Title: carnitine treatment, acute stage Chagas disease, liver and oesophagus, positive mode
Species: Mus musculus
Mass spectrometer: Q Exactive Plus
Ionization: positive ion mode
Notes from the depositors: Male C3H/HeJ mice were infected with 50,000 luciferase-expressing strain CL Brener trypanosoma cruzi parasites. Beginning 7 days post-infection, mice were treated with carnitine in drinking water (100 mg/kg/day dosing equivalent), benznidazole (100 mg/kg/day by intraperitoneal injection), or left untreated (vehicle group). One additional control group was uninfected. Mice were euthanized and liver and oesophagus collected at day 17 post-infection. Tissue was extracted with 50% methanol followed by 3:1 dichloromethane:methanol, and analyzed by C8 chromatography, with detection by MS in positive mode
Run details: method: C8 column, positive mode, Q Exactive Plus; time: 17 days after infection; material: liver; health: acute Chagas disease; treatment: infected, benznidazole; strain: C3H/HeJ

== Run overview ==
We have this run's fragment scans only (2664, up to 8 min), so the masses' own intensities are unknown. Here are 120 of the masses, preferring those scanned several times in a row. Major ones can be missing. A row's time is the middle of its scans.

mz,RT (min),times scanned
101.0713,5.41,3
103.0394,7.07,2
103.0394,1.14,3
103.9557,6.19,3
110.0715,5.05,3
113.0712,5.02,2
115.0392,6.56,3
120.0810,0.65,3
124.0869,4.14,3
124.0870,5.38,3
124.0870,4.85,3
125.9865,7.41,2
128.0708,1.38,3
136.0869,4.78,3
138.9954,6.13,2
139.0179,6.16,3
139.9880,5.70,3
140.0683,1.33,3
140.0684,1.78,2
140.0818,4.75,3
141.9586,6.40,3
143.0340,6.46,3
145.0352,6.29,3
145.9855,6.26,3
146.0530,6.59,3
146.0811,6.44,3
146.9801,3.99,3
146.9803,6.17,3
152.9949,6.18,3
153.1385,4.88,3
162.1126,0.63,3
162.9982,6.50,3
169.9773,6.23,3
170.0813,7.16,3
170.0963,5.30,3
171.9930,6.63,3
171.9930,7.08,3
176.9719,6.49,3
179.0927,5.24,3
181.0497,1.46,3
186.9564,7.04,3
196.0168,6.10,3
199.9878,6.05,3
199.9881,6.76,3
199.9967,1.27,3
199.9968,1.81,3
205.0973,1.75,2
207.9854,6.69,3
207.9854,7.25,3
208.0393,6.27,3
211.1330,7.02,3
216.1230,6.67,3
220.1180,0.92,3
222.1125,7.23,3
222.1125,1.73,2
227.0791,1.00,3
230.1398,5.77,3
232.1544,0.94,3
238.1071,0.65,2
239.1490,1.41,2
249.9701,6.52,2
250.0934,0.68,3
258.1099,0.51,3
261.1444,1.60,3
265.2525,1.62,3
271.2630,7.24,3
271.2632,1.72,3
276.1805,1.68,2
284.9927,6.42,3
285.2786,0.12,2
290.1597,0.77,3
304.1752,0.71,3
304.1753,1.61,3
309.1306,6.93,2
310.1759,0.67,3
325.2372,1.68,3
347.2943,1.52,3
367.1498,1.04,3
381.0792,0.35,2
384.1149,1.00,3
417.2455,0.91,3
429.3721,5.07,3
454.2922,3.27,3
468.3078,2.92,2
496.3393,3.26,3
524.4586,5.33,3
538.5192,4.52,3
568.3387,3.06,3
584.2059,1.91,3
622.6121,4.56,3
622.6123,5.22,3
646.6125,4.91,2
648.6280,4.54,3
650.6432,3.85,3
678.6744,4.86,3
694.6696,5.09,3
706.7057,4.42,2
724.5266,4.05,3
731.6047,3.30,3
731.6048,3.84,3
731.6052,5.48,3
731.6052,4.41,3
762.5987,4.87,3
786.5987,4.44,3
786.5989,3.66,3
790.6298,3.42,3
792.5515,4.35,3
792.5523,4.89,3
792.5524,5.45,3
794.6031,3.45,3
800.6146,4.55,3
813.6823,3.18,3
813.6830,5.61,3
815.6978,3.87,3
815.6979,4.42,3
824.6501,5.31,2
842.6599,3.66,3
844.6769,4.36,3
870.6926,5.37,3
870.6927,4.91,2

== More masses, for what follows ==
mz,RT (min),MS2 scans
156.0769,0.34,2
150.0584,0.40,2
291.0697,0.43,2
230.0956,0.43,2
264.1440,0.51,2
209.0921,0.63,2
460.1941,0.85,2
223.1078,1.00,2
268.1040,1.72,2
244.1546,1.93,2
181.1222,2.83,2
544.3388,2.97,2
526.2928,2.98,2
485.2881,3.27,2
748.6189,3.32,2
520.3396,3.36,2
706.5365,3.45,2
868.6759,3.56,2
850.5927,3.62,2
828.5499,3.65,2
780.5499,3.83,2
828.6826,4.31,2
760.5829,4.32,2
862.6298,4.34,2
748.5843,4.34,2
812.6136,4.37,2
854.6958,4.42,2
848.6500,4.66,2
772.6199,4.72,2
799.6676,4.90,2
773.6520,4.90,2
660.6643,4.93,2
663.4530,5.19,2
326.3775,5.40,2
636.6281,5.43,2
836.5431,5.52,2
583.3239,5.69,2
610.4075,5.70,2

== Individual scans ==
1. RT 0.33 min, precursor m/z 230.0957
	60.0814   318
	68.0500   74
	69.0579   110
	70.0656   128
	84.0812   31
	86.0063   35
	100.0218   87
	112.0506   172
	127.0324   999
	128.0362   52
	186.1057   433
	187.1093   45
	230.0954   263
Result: Tentative: Ergothioneine (C9H15N3O2S, [M+H]+), C[N+](C)(C)C(Cc1c[nH]c(=S)[nH]1)C(=O)[O-], or a close isomer.
Peak assignments: 230.0954 precursor | 186.1057 C8H16N3S+ | 127.0324 C5H7N2S+ | 100.0218 C4H6NS+ | 86.0063 C3H4NS+ | 68.0500 C4H6N+ | 60.0814 C3H10N+

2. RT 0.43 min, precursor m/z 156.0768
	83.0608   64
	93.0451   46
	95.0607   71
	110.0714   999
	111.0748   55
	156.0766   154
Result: [M+H]+, C6H9N3O2, NC(Cc1cnc[nH]1)C(=O)O, histidine [level 2].
Peak assignments: 156.0766 precursor | 110.0714 C5H8N3+ histidine immonium | 95.0607 C5H7N2+ | 93.0451 C5H5N2+ | 83.0608 C4H7N2+

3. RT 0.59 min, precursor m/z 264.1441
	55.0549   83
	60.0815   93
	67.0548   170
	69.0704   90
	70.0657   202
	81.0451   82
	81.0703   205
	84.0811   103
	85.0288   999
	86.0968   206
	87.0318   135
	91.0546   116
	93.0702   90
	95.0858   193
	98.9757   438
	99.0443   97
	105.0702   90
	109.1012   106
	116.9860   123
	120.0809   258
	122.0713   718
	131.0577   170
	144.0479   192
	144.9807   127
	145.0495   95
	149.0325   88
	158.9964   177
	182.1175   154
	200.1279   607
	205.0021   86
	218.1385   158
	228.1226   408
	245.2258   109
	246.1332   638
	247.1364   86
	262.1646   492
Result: Level 3: CAR 4:0;O2 | C11H21NO6 | [M+H]+. The places of the oxygens and of any double bond are not determined.
Peak assignments: 246.1332 C11H20NO5+ | 228.1226 C11H18NO4+ | 218.1385 C10H20NO4+ | 200.1279 C10H18NO3+ | 182.1175 C10H16NO2+ | 120.0809 C8H10N+ | 109.1012 C8H13+ | 105.0702 C8H9+ | 99.0443 C5H7O2+ | 95.0858 C7H11+ | 93.0702 C7H9+ | 91.0546 C7H7+ | 86.0968 C5H12N+ | 85.0288 C4H5O2+ | 84.0811 C5H10N+ | 81.0703 C6H9+ | 70.0657 C4H8N+ | 69.0704 C5H9+ | 67.0548 C5H7+ | 60.0815 C3H10N+ | 55.0549 C4H7+

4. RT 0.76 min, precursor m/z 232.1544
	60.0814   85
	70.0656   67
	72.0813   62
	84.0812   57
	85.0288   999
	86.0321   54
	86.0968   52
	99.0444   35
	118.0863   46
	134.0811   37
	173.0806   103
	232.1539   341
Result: Lipid: CAR 4:0 (C11H21NO4, [M+H]+).
Peak assignments: 232.1539 precursor | 173.0806 C8H13O4+ | 118.0863 C5H12NO2+ | 86.0968 C5H12N+ | 85.0288 C4H5O2+ | 84.0812 C5H10N+ | 72.0813 C4H10N+ | 70.0656 C4H8N+ | 60.0814 C3H10N+

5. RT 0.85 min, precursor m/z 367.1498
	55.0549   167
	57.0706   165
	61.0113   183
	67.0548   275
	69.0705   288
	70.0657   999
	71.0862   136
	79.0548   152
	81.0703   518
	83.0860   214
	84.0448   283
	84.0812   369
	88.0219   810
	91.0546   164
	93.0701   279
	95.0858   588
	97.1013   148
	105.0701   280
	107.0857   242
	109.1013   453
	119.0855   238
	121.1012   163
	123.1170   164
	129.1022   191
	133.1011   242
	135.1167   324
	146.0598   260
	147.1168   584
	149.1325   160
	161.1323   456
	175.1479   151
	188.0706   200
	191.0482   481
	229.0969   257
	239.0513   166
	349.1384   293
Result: [M+H]+ of C17H22N2O7; a weak lead is 1-beta-D-Glucopyranosyl-L-tryptophan, NC(Cc1cn(C2OC(CO)C(O)C(O)C2O)c2ccccc12)C(=O)O or something close to it. This scan alone may not settle the call.
Peak assignments: 229.0969 C13H13N2O2+ | 188.0706 C11H10NO2+ | 175.1479 C13H19+ | 161.1323 C12H17+ | 149.1325 C11H17+ | 147.1168 C11H15+ | 146.0598 C9H8NO+ | 135.1167 C10H15+ | 133.1011 C10H13+ | 129.1022 C6H13N2O+ | 123.1170 C9H15+ | 121.1012 C9H13+ | 119.0855 C9H11+ | 109.1013 C8H13+ | 107.0857 C8H11+ | 105.0701 C8H9+ | 97.1013 C7H13+ | 95.0858 C7H11+ | 93.0701 C7H9+ | 91.0546 C7H7+ | 84.0812 C5H10N+ | 84.0448 C4H6NO+ | 83.0860 C6H11+ | 81.0703 C6H9+ | 79.0548 C6H7+ | 71.0862 C5H11+ | 70.0657 C4H8N+ | 69.0705 C5H9+ | 67.0548 C5H7+ | 57.0706 C4H9+ | 55.0549 C4H7+

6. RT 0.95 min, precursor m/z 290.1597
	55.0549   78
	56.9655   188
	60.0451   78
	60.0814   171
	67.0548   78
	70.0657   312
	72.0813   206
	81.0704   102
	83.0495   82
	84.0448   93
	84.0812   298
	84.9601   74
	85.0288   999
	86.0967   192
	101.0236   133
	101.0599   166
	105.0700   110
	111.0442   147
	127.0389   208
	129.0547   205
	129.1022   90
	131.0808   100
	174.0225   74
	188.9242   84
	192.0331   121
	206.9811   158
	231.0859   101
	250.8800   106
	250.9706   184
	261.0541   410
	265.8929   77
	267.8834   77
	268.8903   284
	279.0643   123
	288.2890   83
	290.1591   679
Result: acylcarnitine; CAR 6:1;O2; C13H23NO6; [M+H]+.
Peak assignments: 290.1591 precursor | 231.0859 C10H15O6+ | 129.0547 C6H9O3+ | 127.0389 C6H7O3+ | 111.0442 C6H7O2+ | 105.0700 C8H9+ | 101.0599 C5H9O2+ | 101.0236 C4H5O3+ | 86.0967 C5H12N+ | 85.0288 C4H5O2+ | 84.0812 C5H10N+ | 84.0448 C4H6NO+ | 83.0495 C5H7O+ | 81.0704 C6H9+ | 72.0813 C4H10N+ | 70.0657 C4H8N+ | 67.0548 C5H7+ | 60.0814 C3H10N+ | 60.0451 C2H6NO+ | 55.0549 C4H7+

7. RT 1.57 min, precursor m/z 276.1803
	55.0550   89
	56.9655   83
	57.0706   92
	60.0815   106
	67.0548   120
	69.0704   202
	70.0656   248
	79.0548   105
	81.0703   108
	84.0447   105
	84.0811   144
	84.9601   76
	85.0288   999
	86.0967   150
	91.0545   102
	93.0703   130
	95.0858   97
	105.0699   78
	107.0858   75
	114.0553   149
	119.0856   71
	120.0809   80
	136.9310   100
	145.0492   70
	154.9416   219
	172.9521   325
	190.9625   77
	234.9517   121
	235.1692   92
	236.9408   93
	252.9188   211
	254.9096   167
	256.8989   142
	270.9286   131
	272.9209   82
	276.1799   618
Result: acylcarnitine; CAR 6:0;O; C13H25NO5; [M+H]+.
Peak assignments: 276.1799 precursor | 145.0492 C6H9O4+ | 120.0809 C8H10N+ | 119.0856 C9H11+ | 114.0553 C5H8NO2+ | 107.0858 C8H11+ | 105.0699 C8H9+ | 95.0858 C7H11+ | 93.0703 C7H9+ | 91.0545 C7H7+ | 86.0967 C5H12N+ | 85.0288 C4H5O2+ | 84.0811 C5H10N+ | 84.0447 C4H6NO+ | 81.0703 C6H9+ | 79.0548 C6H7+ | 70.0656 C4H8N+ | 69.0704 C5H9+ | 67.0548 C5H7+ | 60.0815 C3H10N+ | 57.0706 C4H9+ | 55.0550 C4H7+

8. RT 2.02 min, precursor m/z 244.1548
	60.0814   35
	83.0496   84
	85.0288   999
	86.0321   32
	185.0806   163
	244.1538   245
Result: C12H22NO4, seen as [M]+: CAR 5:1.
Peak assignments: 244.1538 precursor | 185.0806 C9H13O4+ | 85.0288 C4H5O2+ | 83.0496 C5H7O+ | 60.0814 C3H10N+

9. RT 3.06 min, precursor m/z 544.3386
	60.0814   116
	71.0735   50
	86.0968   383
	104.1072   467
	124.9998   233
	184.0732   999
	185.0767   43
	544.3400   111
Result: LPC 20:4, C28H50NO7P, [M+H]+; lysophosphatidylcholine by its class-specific fragments.
Peak assignments: 544.3400 precursor | 184.0732 C5H15NO4P+ | 124.9998 C2H6O4P+ | 104.1072 C5H14NO+ | 86.0968 C5H12N+ | 60.0814 C3H10N+

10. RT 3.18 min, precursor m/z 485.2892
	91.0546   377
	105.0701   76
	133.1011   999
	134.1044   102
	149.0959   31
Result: C29H40O6, [M+H]+: CCCc1ccc(C2OC(C(O)CO)C3OC(c4ccc(CCC)cc4)OC(CCC)C3O2)cc1 or an isomer (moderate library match).
Peak assignments: 149.0959 C10H13O+ | 133.1011 C10H13+ | 105.0701 C8H9+ | 91.0546 C7H7+

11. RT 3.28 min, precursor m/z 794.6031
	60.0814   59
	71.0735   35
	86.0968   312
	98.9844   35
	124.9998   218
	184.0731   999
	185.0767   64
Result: ether phosphatidylcholine; PC O-38:5; C46H84NO7P; [M+H]+.
Peak assignments: 184.0731 C5H15NO4P+ | 124.9998 C2H6O4P+ | 86.0968 C5H12N+ | 60.0814 C3H10N+

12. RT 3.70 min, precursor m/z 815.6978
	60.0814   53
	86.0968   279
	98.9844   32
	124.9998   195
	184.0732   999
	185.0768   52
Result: Level 3: SM 42:1;O2 | C47H95N2O6P | [M+H]+.
Peak assignments: 184.0732 C5H15NO4P+ | 124.9998 C2H6O4P+ | 86.0968 C5H12N+ | 60.0814 C3H10N+

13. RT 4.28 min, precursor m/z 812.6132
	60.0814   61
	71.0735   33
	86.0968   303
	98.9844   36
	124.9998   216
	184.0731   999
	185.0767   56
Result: phosphatidylcholine; PC 38:3; C46H86NO8P; [M+H]+. Sum composition; the individual chains are not resolved.
Peak assignments: 184.0731 C5H15NO4P+ | 124.9998 C2H6O4P+ | 86.0968 C5H12N+ | 60.0814 C3H10N+

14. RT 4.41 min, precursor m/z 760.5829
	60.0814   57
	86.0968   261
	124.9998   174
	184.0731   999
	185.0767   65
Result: Fragments are those of a phosphatidylcholine. Mass fits PC 34:1, C42H82NO8P, as [M+H]+.
Peak assignments: 184.0731 C5H15NO4P+ | 124.9998 C2H6O4P+ | 86.0968 C5H12N+ | 60.0814 C3H10N+

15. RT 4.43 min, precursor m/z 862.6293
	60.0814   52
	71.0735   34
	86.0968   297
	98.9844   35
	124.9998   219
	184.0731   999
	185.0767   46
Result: Level 3: PC 42:6 | C50H88NO8P | [M+H]+. Only the total of carbons and double bonds is known.
Peak assignments: 184.0731 C5H15NO4P+ | 124.9998 C2H6O4P+ | 86.0968 C5H12N+ | 60.0814 C3H10N+

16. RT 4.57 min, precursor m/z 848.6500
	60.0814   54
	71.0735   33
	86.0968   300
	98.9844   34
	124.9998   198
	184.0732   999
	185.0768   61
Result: Level 3: PC O-42:6 | C50H90NO7P | [M+H]+.
Peak assignments: 184.0732 C5H15NO4P+ | 124.9998 C2H6O4P+ | 86.0968 C5H12N+ | 60.0814 C3H10N+

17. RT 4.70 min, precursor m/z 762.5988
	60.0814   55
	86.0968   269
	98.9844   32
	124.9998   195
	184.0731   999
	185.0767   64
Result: Level 3: PC 34:0 | C42H84NO8P | [M+H]+. Sum composition; the individual chains are not resolved.
Peak assignments: 184.0731 C5H15NO4P+ | 124.9998 C2H6O4P+ | 86.0968 C5H12N+ | 60.0814 C3H10N+

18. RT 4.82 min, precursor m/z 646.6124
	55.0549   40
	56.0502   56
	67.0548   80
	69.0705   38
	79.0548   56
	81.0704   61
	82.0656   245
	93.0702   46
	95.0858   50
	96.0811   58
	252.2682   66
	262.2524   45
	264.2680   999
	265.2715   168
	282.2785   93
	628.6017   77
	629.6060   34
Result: [M+H]+ of Cer 18:1;O2/24:2, C42H79NO3 (rule-based lipid annotation).
Peak assignments: 628.6017 C42H78NO2+ | 282.2785 C18H36NO+ | 264.2680 C18H34N+ | 262.2524 C18H32N+ | 252.2682 C17H34N+ | 96.0811 C6H10N+ | 95.0858 C7H11+ | 93.0702 C7H9+ | 82.0656 C5H8N+ | 81.0704 C6H9+ | 79.0548 C6H7+ | 67.0548 C5H7+ | 56.0502 C3H6N+ | 55.0549 C4H7+

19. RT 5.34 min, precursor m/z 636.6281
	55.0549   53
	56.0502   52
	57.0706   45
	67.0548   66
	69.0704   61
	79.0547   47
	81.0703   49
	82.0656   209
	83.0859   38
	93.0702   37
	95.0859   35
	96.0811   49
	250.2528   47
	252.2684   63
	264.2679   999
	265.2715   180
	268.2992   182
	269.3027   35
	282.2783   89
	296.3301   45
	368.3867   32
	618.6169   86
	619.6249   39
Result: [M+H]+ of Cer 18:1;O2/23:0, C41H81NO3 (rule-based lipid annotation).
Peak assignments: 618.6169 C41H80NO2+ | 268.2992 C18H38N+ | 264.2679 C18H34N+ | 252.2684 C17H34N+ | 250.2528 C17H32N+ | 96.0811 C6H10N+ | 82.0656 C5H8N+ | 81.0703 C6H9+ | 79.0547 C6H7+ | 69.0704 C5H9+ | 67.0548 C5H7+ | 57.0706 C4H9+ | 56.0502 C3H6N+ | 55.0549 C4H7+

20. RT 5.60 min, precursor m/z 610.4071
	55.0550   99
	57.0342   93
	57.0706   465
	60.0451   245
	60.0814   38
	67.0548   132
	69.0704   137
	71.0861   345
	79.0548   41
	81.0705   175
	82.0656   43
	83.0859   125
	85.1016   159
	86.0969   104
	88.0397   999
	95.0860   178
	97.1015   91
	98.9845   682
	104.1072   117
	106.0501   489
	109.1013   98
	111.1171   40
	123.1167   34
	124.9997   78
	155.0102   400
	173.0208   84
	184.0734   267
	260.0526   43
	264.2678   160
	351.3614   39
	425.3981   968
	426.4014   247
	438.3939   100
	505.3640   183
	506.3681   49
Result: A weak lead: LPS 24:0, C30H60NO9P, [M+H]+.
Peak assignments: 505.3640 C27H54O6P+ | 438.3939 C27H52NO3+ | 425.3981 C27H53O3+ | 260.0526 C6H15NO8P+ | 184.0734 C5H15NO4P+ | 173.0208 C3H10O6P+ | 155.0102 C3H8O5P+ | 124.9997 C2H6O4P+ | 111.1171 C8H15+ | 109.1013 C8H13+ | 106.0501 C3H8NO3+ | 104.1072 C5H14NO+ | 98.9845 H4O4P+ | 97.1015 C7H13+ | 95.0860 C7H11+ | 88.0397 C3H6NO2+ | 86.0969 C5H12N+ | 85.1016 C6H13+ | 83.0859 C6H11+ | 82.0656 C5H8N+ | 81.0705 C6H9+ | 79.0548 C6H7+ | 71.0861 C5H11+ | 69.0704 C5H9+ | 67.0548 C5H7+ | 60.0451 C2H6NO+ | 57.0706 C4H9+ | 57.0342 C3H5O+ | 55.0550 C4H7+

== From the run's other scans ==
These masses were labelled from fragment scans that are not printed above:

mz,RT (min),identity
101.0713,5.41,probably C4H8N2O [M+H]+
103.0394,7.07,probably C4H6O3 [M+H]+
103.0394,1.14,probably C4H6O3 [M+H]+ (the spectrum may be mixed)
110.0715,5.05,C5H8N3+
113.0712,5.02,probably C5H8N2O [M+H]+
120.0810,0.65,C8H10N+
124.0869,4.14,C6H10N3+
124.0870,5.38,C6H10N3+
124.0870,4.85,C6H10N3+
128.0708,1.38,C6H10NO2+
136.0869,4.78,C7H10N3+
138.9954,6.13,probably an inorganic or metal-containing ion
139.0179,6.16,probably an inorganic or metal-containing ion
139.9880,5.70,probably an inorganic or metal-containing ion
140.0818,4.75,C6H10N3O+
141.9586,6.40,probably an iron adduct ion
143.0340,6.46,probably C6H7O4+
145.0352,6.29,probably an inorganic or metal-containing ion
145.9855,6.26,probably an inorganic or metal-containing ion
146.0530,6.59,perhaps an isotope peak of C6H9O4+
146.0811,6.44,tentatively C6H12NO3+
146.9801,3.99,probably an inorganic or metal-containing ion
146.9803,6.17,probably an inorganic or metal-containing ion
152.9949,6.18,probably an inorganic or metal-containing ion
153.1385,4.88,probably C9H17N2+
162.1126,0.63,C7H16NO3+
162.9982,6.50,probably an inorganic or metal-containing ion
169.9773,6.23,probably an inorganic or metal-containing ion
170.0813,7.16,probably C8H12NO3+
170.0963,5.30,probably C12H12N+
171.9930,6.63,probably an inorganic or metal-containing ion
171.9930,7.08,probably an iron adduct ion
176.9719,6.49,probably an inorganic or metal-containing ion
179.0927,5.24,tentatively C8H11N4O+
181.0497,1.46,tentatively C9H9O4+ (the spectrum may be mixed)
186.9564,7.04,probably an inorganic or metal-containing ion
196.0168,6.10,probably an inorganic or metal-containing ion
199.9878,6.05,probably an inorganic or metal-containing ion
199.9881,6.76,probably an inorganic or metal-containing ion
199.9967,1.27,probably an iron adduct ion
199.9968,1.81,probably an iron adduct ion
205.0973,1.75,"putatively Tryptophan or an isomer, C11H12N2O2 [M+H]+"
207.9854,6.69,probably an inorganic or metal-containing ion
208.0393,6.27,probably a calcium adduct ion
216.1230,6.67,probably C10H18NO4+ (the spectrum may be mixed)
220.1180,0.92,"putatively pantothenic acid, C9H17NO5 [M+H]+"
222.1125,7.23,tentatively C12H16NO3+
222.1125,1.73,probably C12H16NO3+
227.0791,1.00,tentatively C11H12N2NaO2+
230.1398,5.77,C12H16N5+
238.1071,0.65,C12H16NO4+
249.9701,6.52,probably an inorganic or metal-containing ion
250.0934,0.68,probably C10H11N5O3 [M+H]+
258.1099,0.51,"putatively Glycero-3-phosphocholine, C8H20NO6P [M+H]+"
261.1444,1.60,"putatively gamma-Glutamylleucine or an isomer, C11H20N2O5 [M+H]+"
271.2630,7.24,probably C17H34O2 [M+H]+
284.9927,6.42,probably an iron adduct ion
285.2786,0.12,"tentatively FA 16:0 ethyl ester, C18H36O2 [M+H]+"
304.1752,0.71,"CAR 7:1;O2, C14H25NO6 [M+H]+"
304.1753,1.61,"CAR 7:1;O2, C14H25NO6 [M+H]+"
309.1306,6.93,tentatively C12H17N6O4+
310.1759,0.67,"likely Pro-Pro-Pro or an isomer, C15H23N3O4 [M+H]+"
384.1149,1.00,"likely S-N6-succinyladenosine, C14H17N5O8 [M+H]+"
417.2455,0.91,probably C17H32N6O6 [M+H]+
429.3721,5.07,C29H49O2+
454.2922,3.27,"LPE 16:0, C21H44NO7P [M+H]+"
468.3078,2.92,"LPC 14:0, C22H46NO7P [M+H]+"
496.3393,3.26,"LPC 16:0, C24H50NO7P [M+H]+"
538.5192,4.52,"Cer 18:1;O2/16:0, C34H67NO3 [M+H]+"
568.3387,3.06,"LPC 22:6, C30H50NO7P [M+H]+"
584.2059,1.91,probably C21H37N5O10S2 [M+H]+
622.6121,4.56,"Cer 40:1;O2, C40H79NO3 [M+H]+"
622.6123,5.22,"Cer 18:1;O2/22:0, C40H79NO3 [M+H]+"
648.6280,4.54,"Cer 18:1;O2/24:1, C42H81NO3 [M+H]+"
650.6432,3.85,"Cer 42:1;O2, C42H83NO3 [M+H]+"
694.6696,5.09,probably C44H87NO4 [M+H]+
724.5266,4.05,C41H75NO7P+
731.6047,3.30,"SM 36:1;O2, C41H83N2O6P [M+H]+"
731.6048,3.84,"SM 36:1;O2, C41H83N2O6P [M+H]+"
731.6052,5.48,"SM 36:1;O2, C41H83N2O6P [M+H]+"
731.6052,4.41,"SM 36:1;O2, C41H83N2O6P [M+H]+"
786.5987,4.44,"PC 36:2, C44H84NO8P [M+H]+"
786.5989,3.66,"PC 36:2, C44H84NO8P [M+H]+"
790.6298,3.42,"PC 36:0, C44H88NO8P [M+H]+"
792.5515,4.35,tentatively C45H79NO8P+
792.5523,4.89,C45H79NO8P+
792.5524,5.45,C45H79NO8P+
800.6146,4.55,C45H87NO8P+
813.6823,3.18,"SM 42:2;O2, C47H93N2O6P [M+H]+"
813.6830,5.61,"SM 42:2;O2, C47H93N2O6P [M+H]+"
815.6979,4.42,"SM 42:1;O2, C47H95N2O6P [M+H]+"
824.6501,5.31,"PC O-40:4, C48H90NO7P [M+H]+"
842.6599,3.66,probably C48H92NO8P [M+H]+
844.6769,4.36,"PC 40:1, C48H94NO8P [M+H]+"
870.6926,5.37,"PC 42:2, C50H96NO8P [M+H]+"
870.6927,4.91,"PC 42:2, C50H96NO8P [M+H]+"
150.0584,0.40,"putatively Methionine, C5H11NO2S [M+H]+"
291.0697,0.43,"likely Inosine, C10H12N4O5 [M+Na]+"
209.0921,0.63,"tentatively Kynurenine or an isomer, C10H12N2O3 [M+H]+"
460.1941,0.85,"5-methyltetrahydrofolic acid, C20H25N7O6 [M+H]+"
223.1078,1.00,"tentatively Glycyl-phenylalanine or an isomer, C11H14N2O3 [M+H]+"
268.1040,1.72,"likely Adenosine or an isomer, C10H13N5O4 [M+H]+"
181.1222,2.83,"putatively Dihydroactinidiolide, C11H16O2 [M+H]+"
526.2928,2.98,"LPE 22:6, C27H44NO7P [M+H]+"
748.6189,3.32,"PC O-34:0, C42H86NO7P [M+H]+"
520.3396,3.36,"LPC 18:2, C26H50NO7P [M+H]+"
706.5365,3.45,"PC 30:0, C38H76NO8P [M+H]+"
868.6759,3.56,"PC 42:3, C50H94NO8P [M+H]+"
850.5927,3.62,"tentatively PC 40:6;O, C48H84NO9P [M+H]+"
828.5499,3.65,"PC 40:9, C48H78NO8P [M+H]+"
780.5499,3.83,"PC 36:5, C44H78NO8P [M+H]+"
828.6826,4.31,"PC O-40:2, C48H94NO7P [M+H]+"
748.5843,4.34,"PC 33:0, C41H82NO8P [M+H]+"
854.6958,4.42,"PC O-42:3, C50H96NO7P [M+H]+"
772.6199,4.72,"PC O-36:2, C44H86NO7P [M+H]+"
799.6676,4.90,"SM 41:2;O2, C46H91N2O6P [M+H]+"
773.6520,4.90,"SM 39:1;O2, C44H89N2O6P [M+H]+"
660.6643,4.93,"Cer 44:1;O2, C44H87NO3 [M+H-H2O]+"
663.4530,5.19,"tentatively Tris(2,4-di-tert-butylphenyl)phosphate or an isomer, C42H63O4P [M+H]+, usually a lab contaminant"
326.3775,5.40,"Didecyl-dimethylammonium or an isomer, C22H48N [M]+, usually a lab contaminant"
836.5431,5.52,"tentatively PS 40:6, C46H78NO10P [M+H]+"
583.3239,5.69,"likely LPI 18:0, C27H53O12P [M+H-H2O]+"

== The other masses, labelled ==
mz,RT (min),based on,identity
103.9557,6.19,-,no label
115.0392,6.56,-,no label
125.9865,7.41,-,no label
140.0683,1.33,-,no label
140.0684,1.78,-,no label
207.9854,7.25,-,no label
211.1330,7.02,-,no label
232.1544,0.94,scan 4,"CAR 4:0, C11H21NO4 [M+H]+"
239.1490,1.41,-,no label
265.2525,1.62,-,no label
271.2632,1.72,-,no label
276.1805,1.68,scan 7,"CAR 6:0;O, C13H25NO5 [M+H]+"
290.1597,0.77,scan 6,"CAR 6:1;O2, C13H23NO6 [M+H]+"
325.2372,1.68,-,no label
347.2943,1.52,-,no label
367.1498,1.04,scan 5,"tentatively 1-beta-D-Glucopyranosyl-L-tryptophan or an isomer, C17H22N2O7 [M+H]+"
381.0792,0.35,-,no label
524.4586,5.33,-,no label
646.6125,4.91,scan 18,"Cer 18:1;O2/24:2, C42H79NO3 [M+H]+"
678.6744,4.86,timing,probably [M+H]+ of the molecule that gives 660.6643 (Cer 44:1;O2)
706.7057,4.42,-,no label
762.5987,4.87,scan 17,"PC 34:0, C42H84NO8P [M+H]+"
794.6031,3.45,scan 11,"PC O-38:5, C46H84NO7P [M+H]+"
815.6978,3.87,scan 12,"SM 42:1;O2, C47H95N2O6P [M+H]+"
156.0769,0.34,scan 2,"putatively histidine, C6H9N3O2 [M+H]+"
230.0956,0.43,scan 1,"tentatively Ergothioneine or an isomer, C9H15N3O2S [M+H]+"
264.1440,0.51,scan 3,"CAR 4:0;O2, C11H21NO6 [M+H]+"
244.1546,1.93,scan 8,"putatively CAR 5:1, C12H22NO4 [M]+"
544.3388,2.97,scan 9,"LPC 20:4, C28H50NO7P [M+H]+"
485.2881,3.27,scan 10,"tentatively CCCc1ccc(C2OC(C(O)CO)C3OC(c4ccc(CCC)cc4)OC(CCC)C3O2)cc1 or an isomer, C29H40O6 [M+H]+"
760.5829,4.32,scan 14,"PC 34:1, C42H82NO8P [M+H]+"
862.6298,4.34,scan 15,"PC 42:6, C50H88NO8P [M+H]+"
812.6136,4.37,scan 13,"PC 38:3, C46H86NO8P [M+H]+"
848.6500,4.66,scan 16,"PC O-42:6, C50H90NO7P [M+H]+"
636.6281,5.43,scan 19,"Cer 18:1;O2/23:0, C41H81NO3 [M+H]+"
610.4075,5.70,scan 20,"tentatively LPS 24:0, C30H60NO9P [M+H]+"

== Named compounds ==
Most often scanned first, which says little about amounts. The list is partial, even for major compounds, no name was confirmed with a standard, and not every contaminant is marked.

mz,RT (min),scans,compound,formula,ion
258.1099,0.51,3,putatively Glycero-3-phosphocholine,C8H20NO6P,[M+H]+
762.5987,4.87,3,PC 34:0,C42H84NO8P,[M+H]+
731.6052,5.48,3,SM 36:1;O2,C41H83N2O6P,[M+H]+
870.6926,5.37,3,PC 42:2,C50H96NO8P,[M+H]+
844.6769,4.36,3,PC 40:1,C48H94NO8P,[M+H]+
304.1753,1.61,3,CAR 7:1;O2,C14H25NO6,[M+H]+
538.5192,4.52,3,Cer 18:1;O2/16:0,C34H67NO3,[M+H]+
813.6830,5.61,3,SM 42:2;O2,C47H93N2O6P,[M+H]+
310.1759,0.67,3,likely Pro-Pro-Pro or an isomer,C15H23N3O4,[M+H]+
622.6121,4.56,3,Cer 40:1;O2,C40H79NO3,[M+H]+
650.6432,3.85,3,Cer 42:1;O2,C42H83NO3,[M+H]+
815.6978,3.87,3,SM 42:1;O2,C47H95N2O6P,[M+H]+
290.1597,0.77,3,CAR 6:1;O2,C13H23NO6,[M+H]+
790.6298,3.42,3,PC 36:0,C44H88NO8P,[M+H]+
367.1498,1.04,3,tentatively 1-beta-D-Glucopyranosyl-L-tryptophan or an isomer,C17H22N2O7,[M+H]+
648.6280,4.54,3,Cer 18:1;O2/24:1,C42H81NO3,[M+H]+
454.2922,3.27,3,LPE 16:0,C21H44NO7P,[M+H]+
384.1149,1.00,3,likely S-N6-succinyladenosine,C14H17N5O8,[M+H]+
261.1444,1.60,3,putatively gamma-Glutamylleucine or an isomer,C11H20N2O5,[M+H]+
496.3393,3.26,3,LPC 16:0,C24H50NO7P,[M+H]+
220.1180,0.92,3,putatively pantothenic acid,C9H17NO5,[M+H]+
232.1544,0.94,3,CAR 4:0,C11H21NO4,[M+H]+
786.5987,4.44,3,PC 36:2,C44H84NO8P,[M+H]+
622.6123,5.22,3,Cer 18:1;O2/22:0,C40H79NO3,[M+H]+
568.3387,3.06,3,LPC 22:6,C30H50NO7P,[M+H]+
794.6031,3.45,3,PC O-38:5,C46H84NO7P,[M+H]+
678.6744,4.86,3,Cer 44:1;O2,C44H87NO3,probably [M+H]+
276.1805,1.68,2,CAR 6:0;O,C13H25NO5,[M+H]+
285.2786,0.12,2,tentatively FA 16:0 ethyl ester,C18H36O2,[M+H]+
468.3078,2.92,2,LPC 14:0,C22H46NO7P,[M+H]+
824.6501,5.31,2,PC O-40:4,C48H90NO7P,[M+H]+
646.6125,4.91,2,Cer 18:1;O2/24:2,C42H79NO3,[M+H]+
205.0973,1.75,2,putatively Tryptophan or an isomer,C11H12N2O2,[M+H]+
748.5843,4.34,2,PC 33:0,C41H82NO8P,[M+H]+
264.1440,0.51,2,CAR 4:0;O2,C11H21NO6,[M+H]+
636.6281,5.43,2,Cer 18:1;O2/23:0,C41H81NO3,[M+H]+
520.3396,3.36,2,LPC 18:2,C26H50NO7P,[M+H]+
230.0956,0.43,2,tentatively Ergothioneine or an isomer,C9H15N3O2S,[M+H]+
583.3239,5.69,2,likely LPI 18:0,C27H53O12P,[M+H-H2O]+
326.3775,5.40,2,"Didecyl-dimethylammonium or an isomer, usually a lab contaminant",C22H48N,[M]+
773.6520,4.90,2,SM 39:1;O2,C44H89N2O6P,[M+H]+
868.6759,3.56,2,PC 42:3,C50H94NO8P,[M+H]+
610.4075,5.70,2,tentatively LPS 24:0,C30H60NO9P,[M+H]+
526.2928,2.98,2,LPE 22:6,C27H44NO7P,[M+H]+
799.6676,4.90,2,SM 41:2;O2,C46H91N2O6P,[M+H]+
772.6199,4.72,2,PC O-36:2,C44H86NO7P,[M+H]+
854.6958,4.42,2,PC O-42:3,C50H96NO7P,[M+H]+
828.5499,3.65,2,PC 40:9,C48H78NO8P,[M+H]+
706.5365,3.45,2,PC 30:0,C38H76NO8P,[M+H]+
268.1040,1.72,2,likely Adenosine or an isomer,C10H13N5O4,[M+H]+
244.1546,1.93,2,putatively CAR 5:1,C12H22NO4,[M]+
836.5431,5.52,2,tentatively PS 40:6,C46H78NO10P,[M+H]+
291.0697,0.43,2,likely Inosine,C10H12N4O5,[M+Na]+
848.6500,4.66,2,PC O-42:6,C50H90NO7P,[M+H]+
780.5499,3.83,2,PC 36:5,C44H78NO8P,[M+H]+
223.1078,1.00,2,tentatively Glycyl-phenylalanine or an isomer,C11H14N2O3,[M+H]+
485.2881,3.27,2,tentatively CCCc1ccc(C2OC(C(O)CO)C3OC(c4ccc(CCC)cc4)OC(CCC)C3O2)cc1 or an isomer,C29H40O6,[M+H]+
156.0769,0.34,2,putatively histidine,C6H9N3O2,[M+H]+
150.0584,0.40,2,putatively Methionine,C5H11NO2S,[M+H]+
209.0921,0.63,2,tentatively Kynurenine or an isomer,C10H12N2O3,[M+H]+
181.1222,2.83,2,putatively Dihydroactinidiolide,C11H16O2,[M+H]+
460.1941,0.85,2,5-methyltetrahydrofolic acid,C20H25N7O6,[M+H]+
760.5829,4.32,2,PC 34:1,C42H82NO8P,[M+H]+
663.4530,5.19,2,"tentatively Tris(2,4-di-tert-butylphenyl)phosphate or an isomer, usually a lab contaminant",C42H63O4P,[M+H]+
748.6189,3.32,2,PC O-34:0,C42H86NO7P,[M+H]+
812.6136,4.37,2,PC 38:3,C46H86NO8P,[M+H]+
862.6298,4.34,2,PC 42:6,C50H88NO8P,[M+H]+
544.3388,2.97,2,LPC 20:4,C28H50NO7P,[M+H]+
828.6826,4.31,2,PC O-40:2,C48H94NO7P,[M+H]+
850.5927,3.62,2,tentatively PC 40:6;O,C48H84NO9P,[M+H]+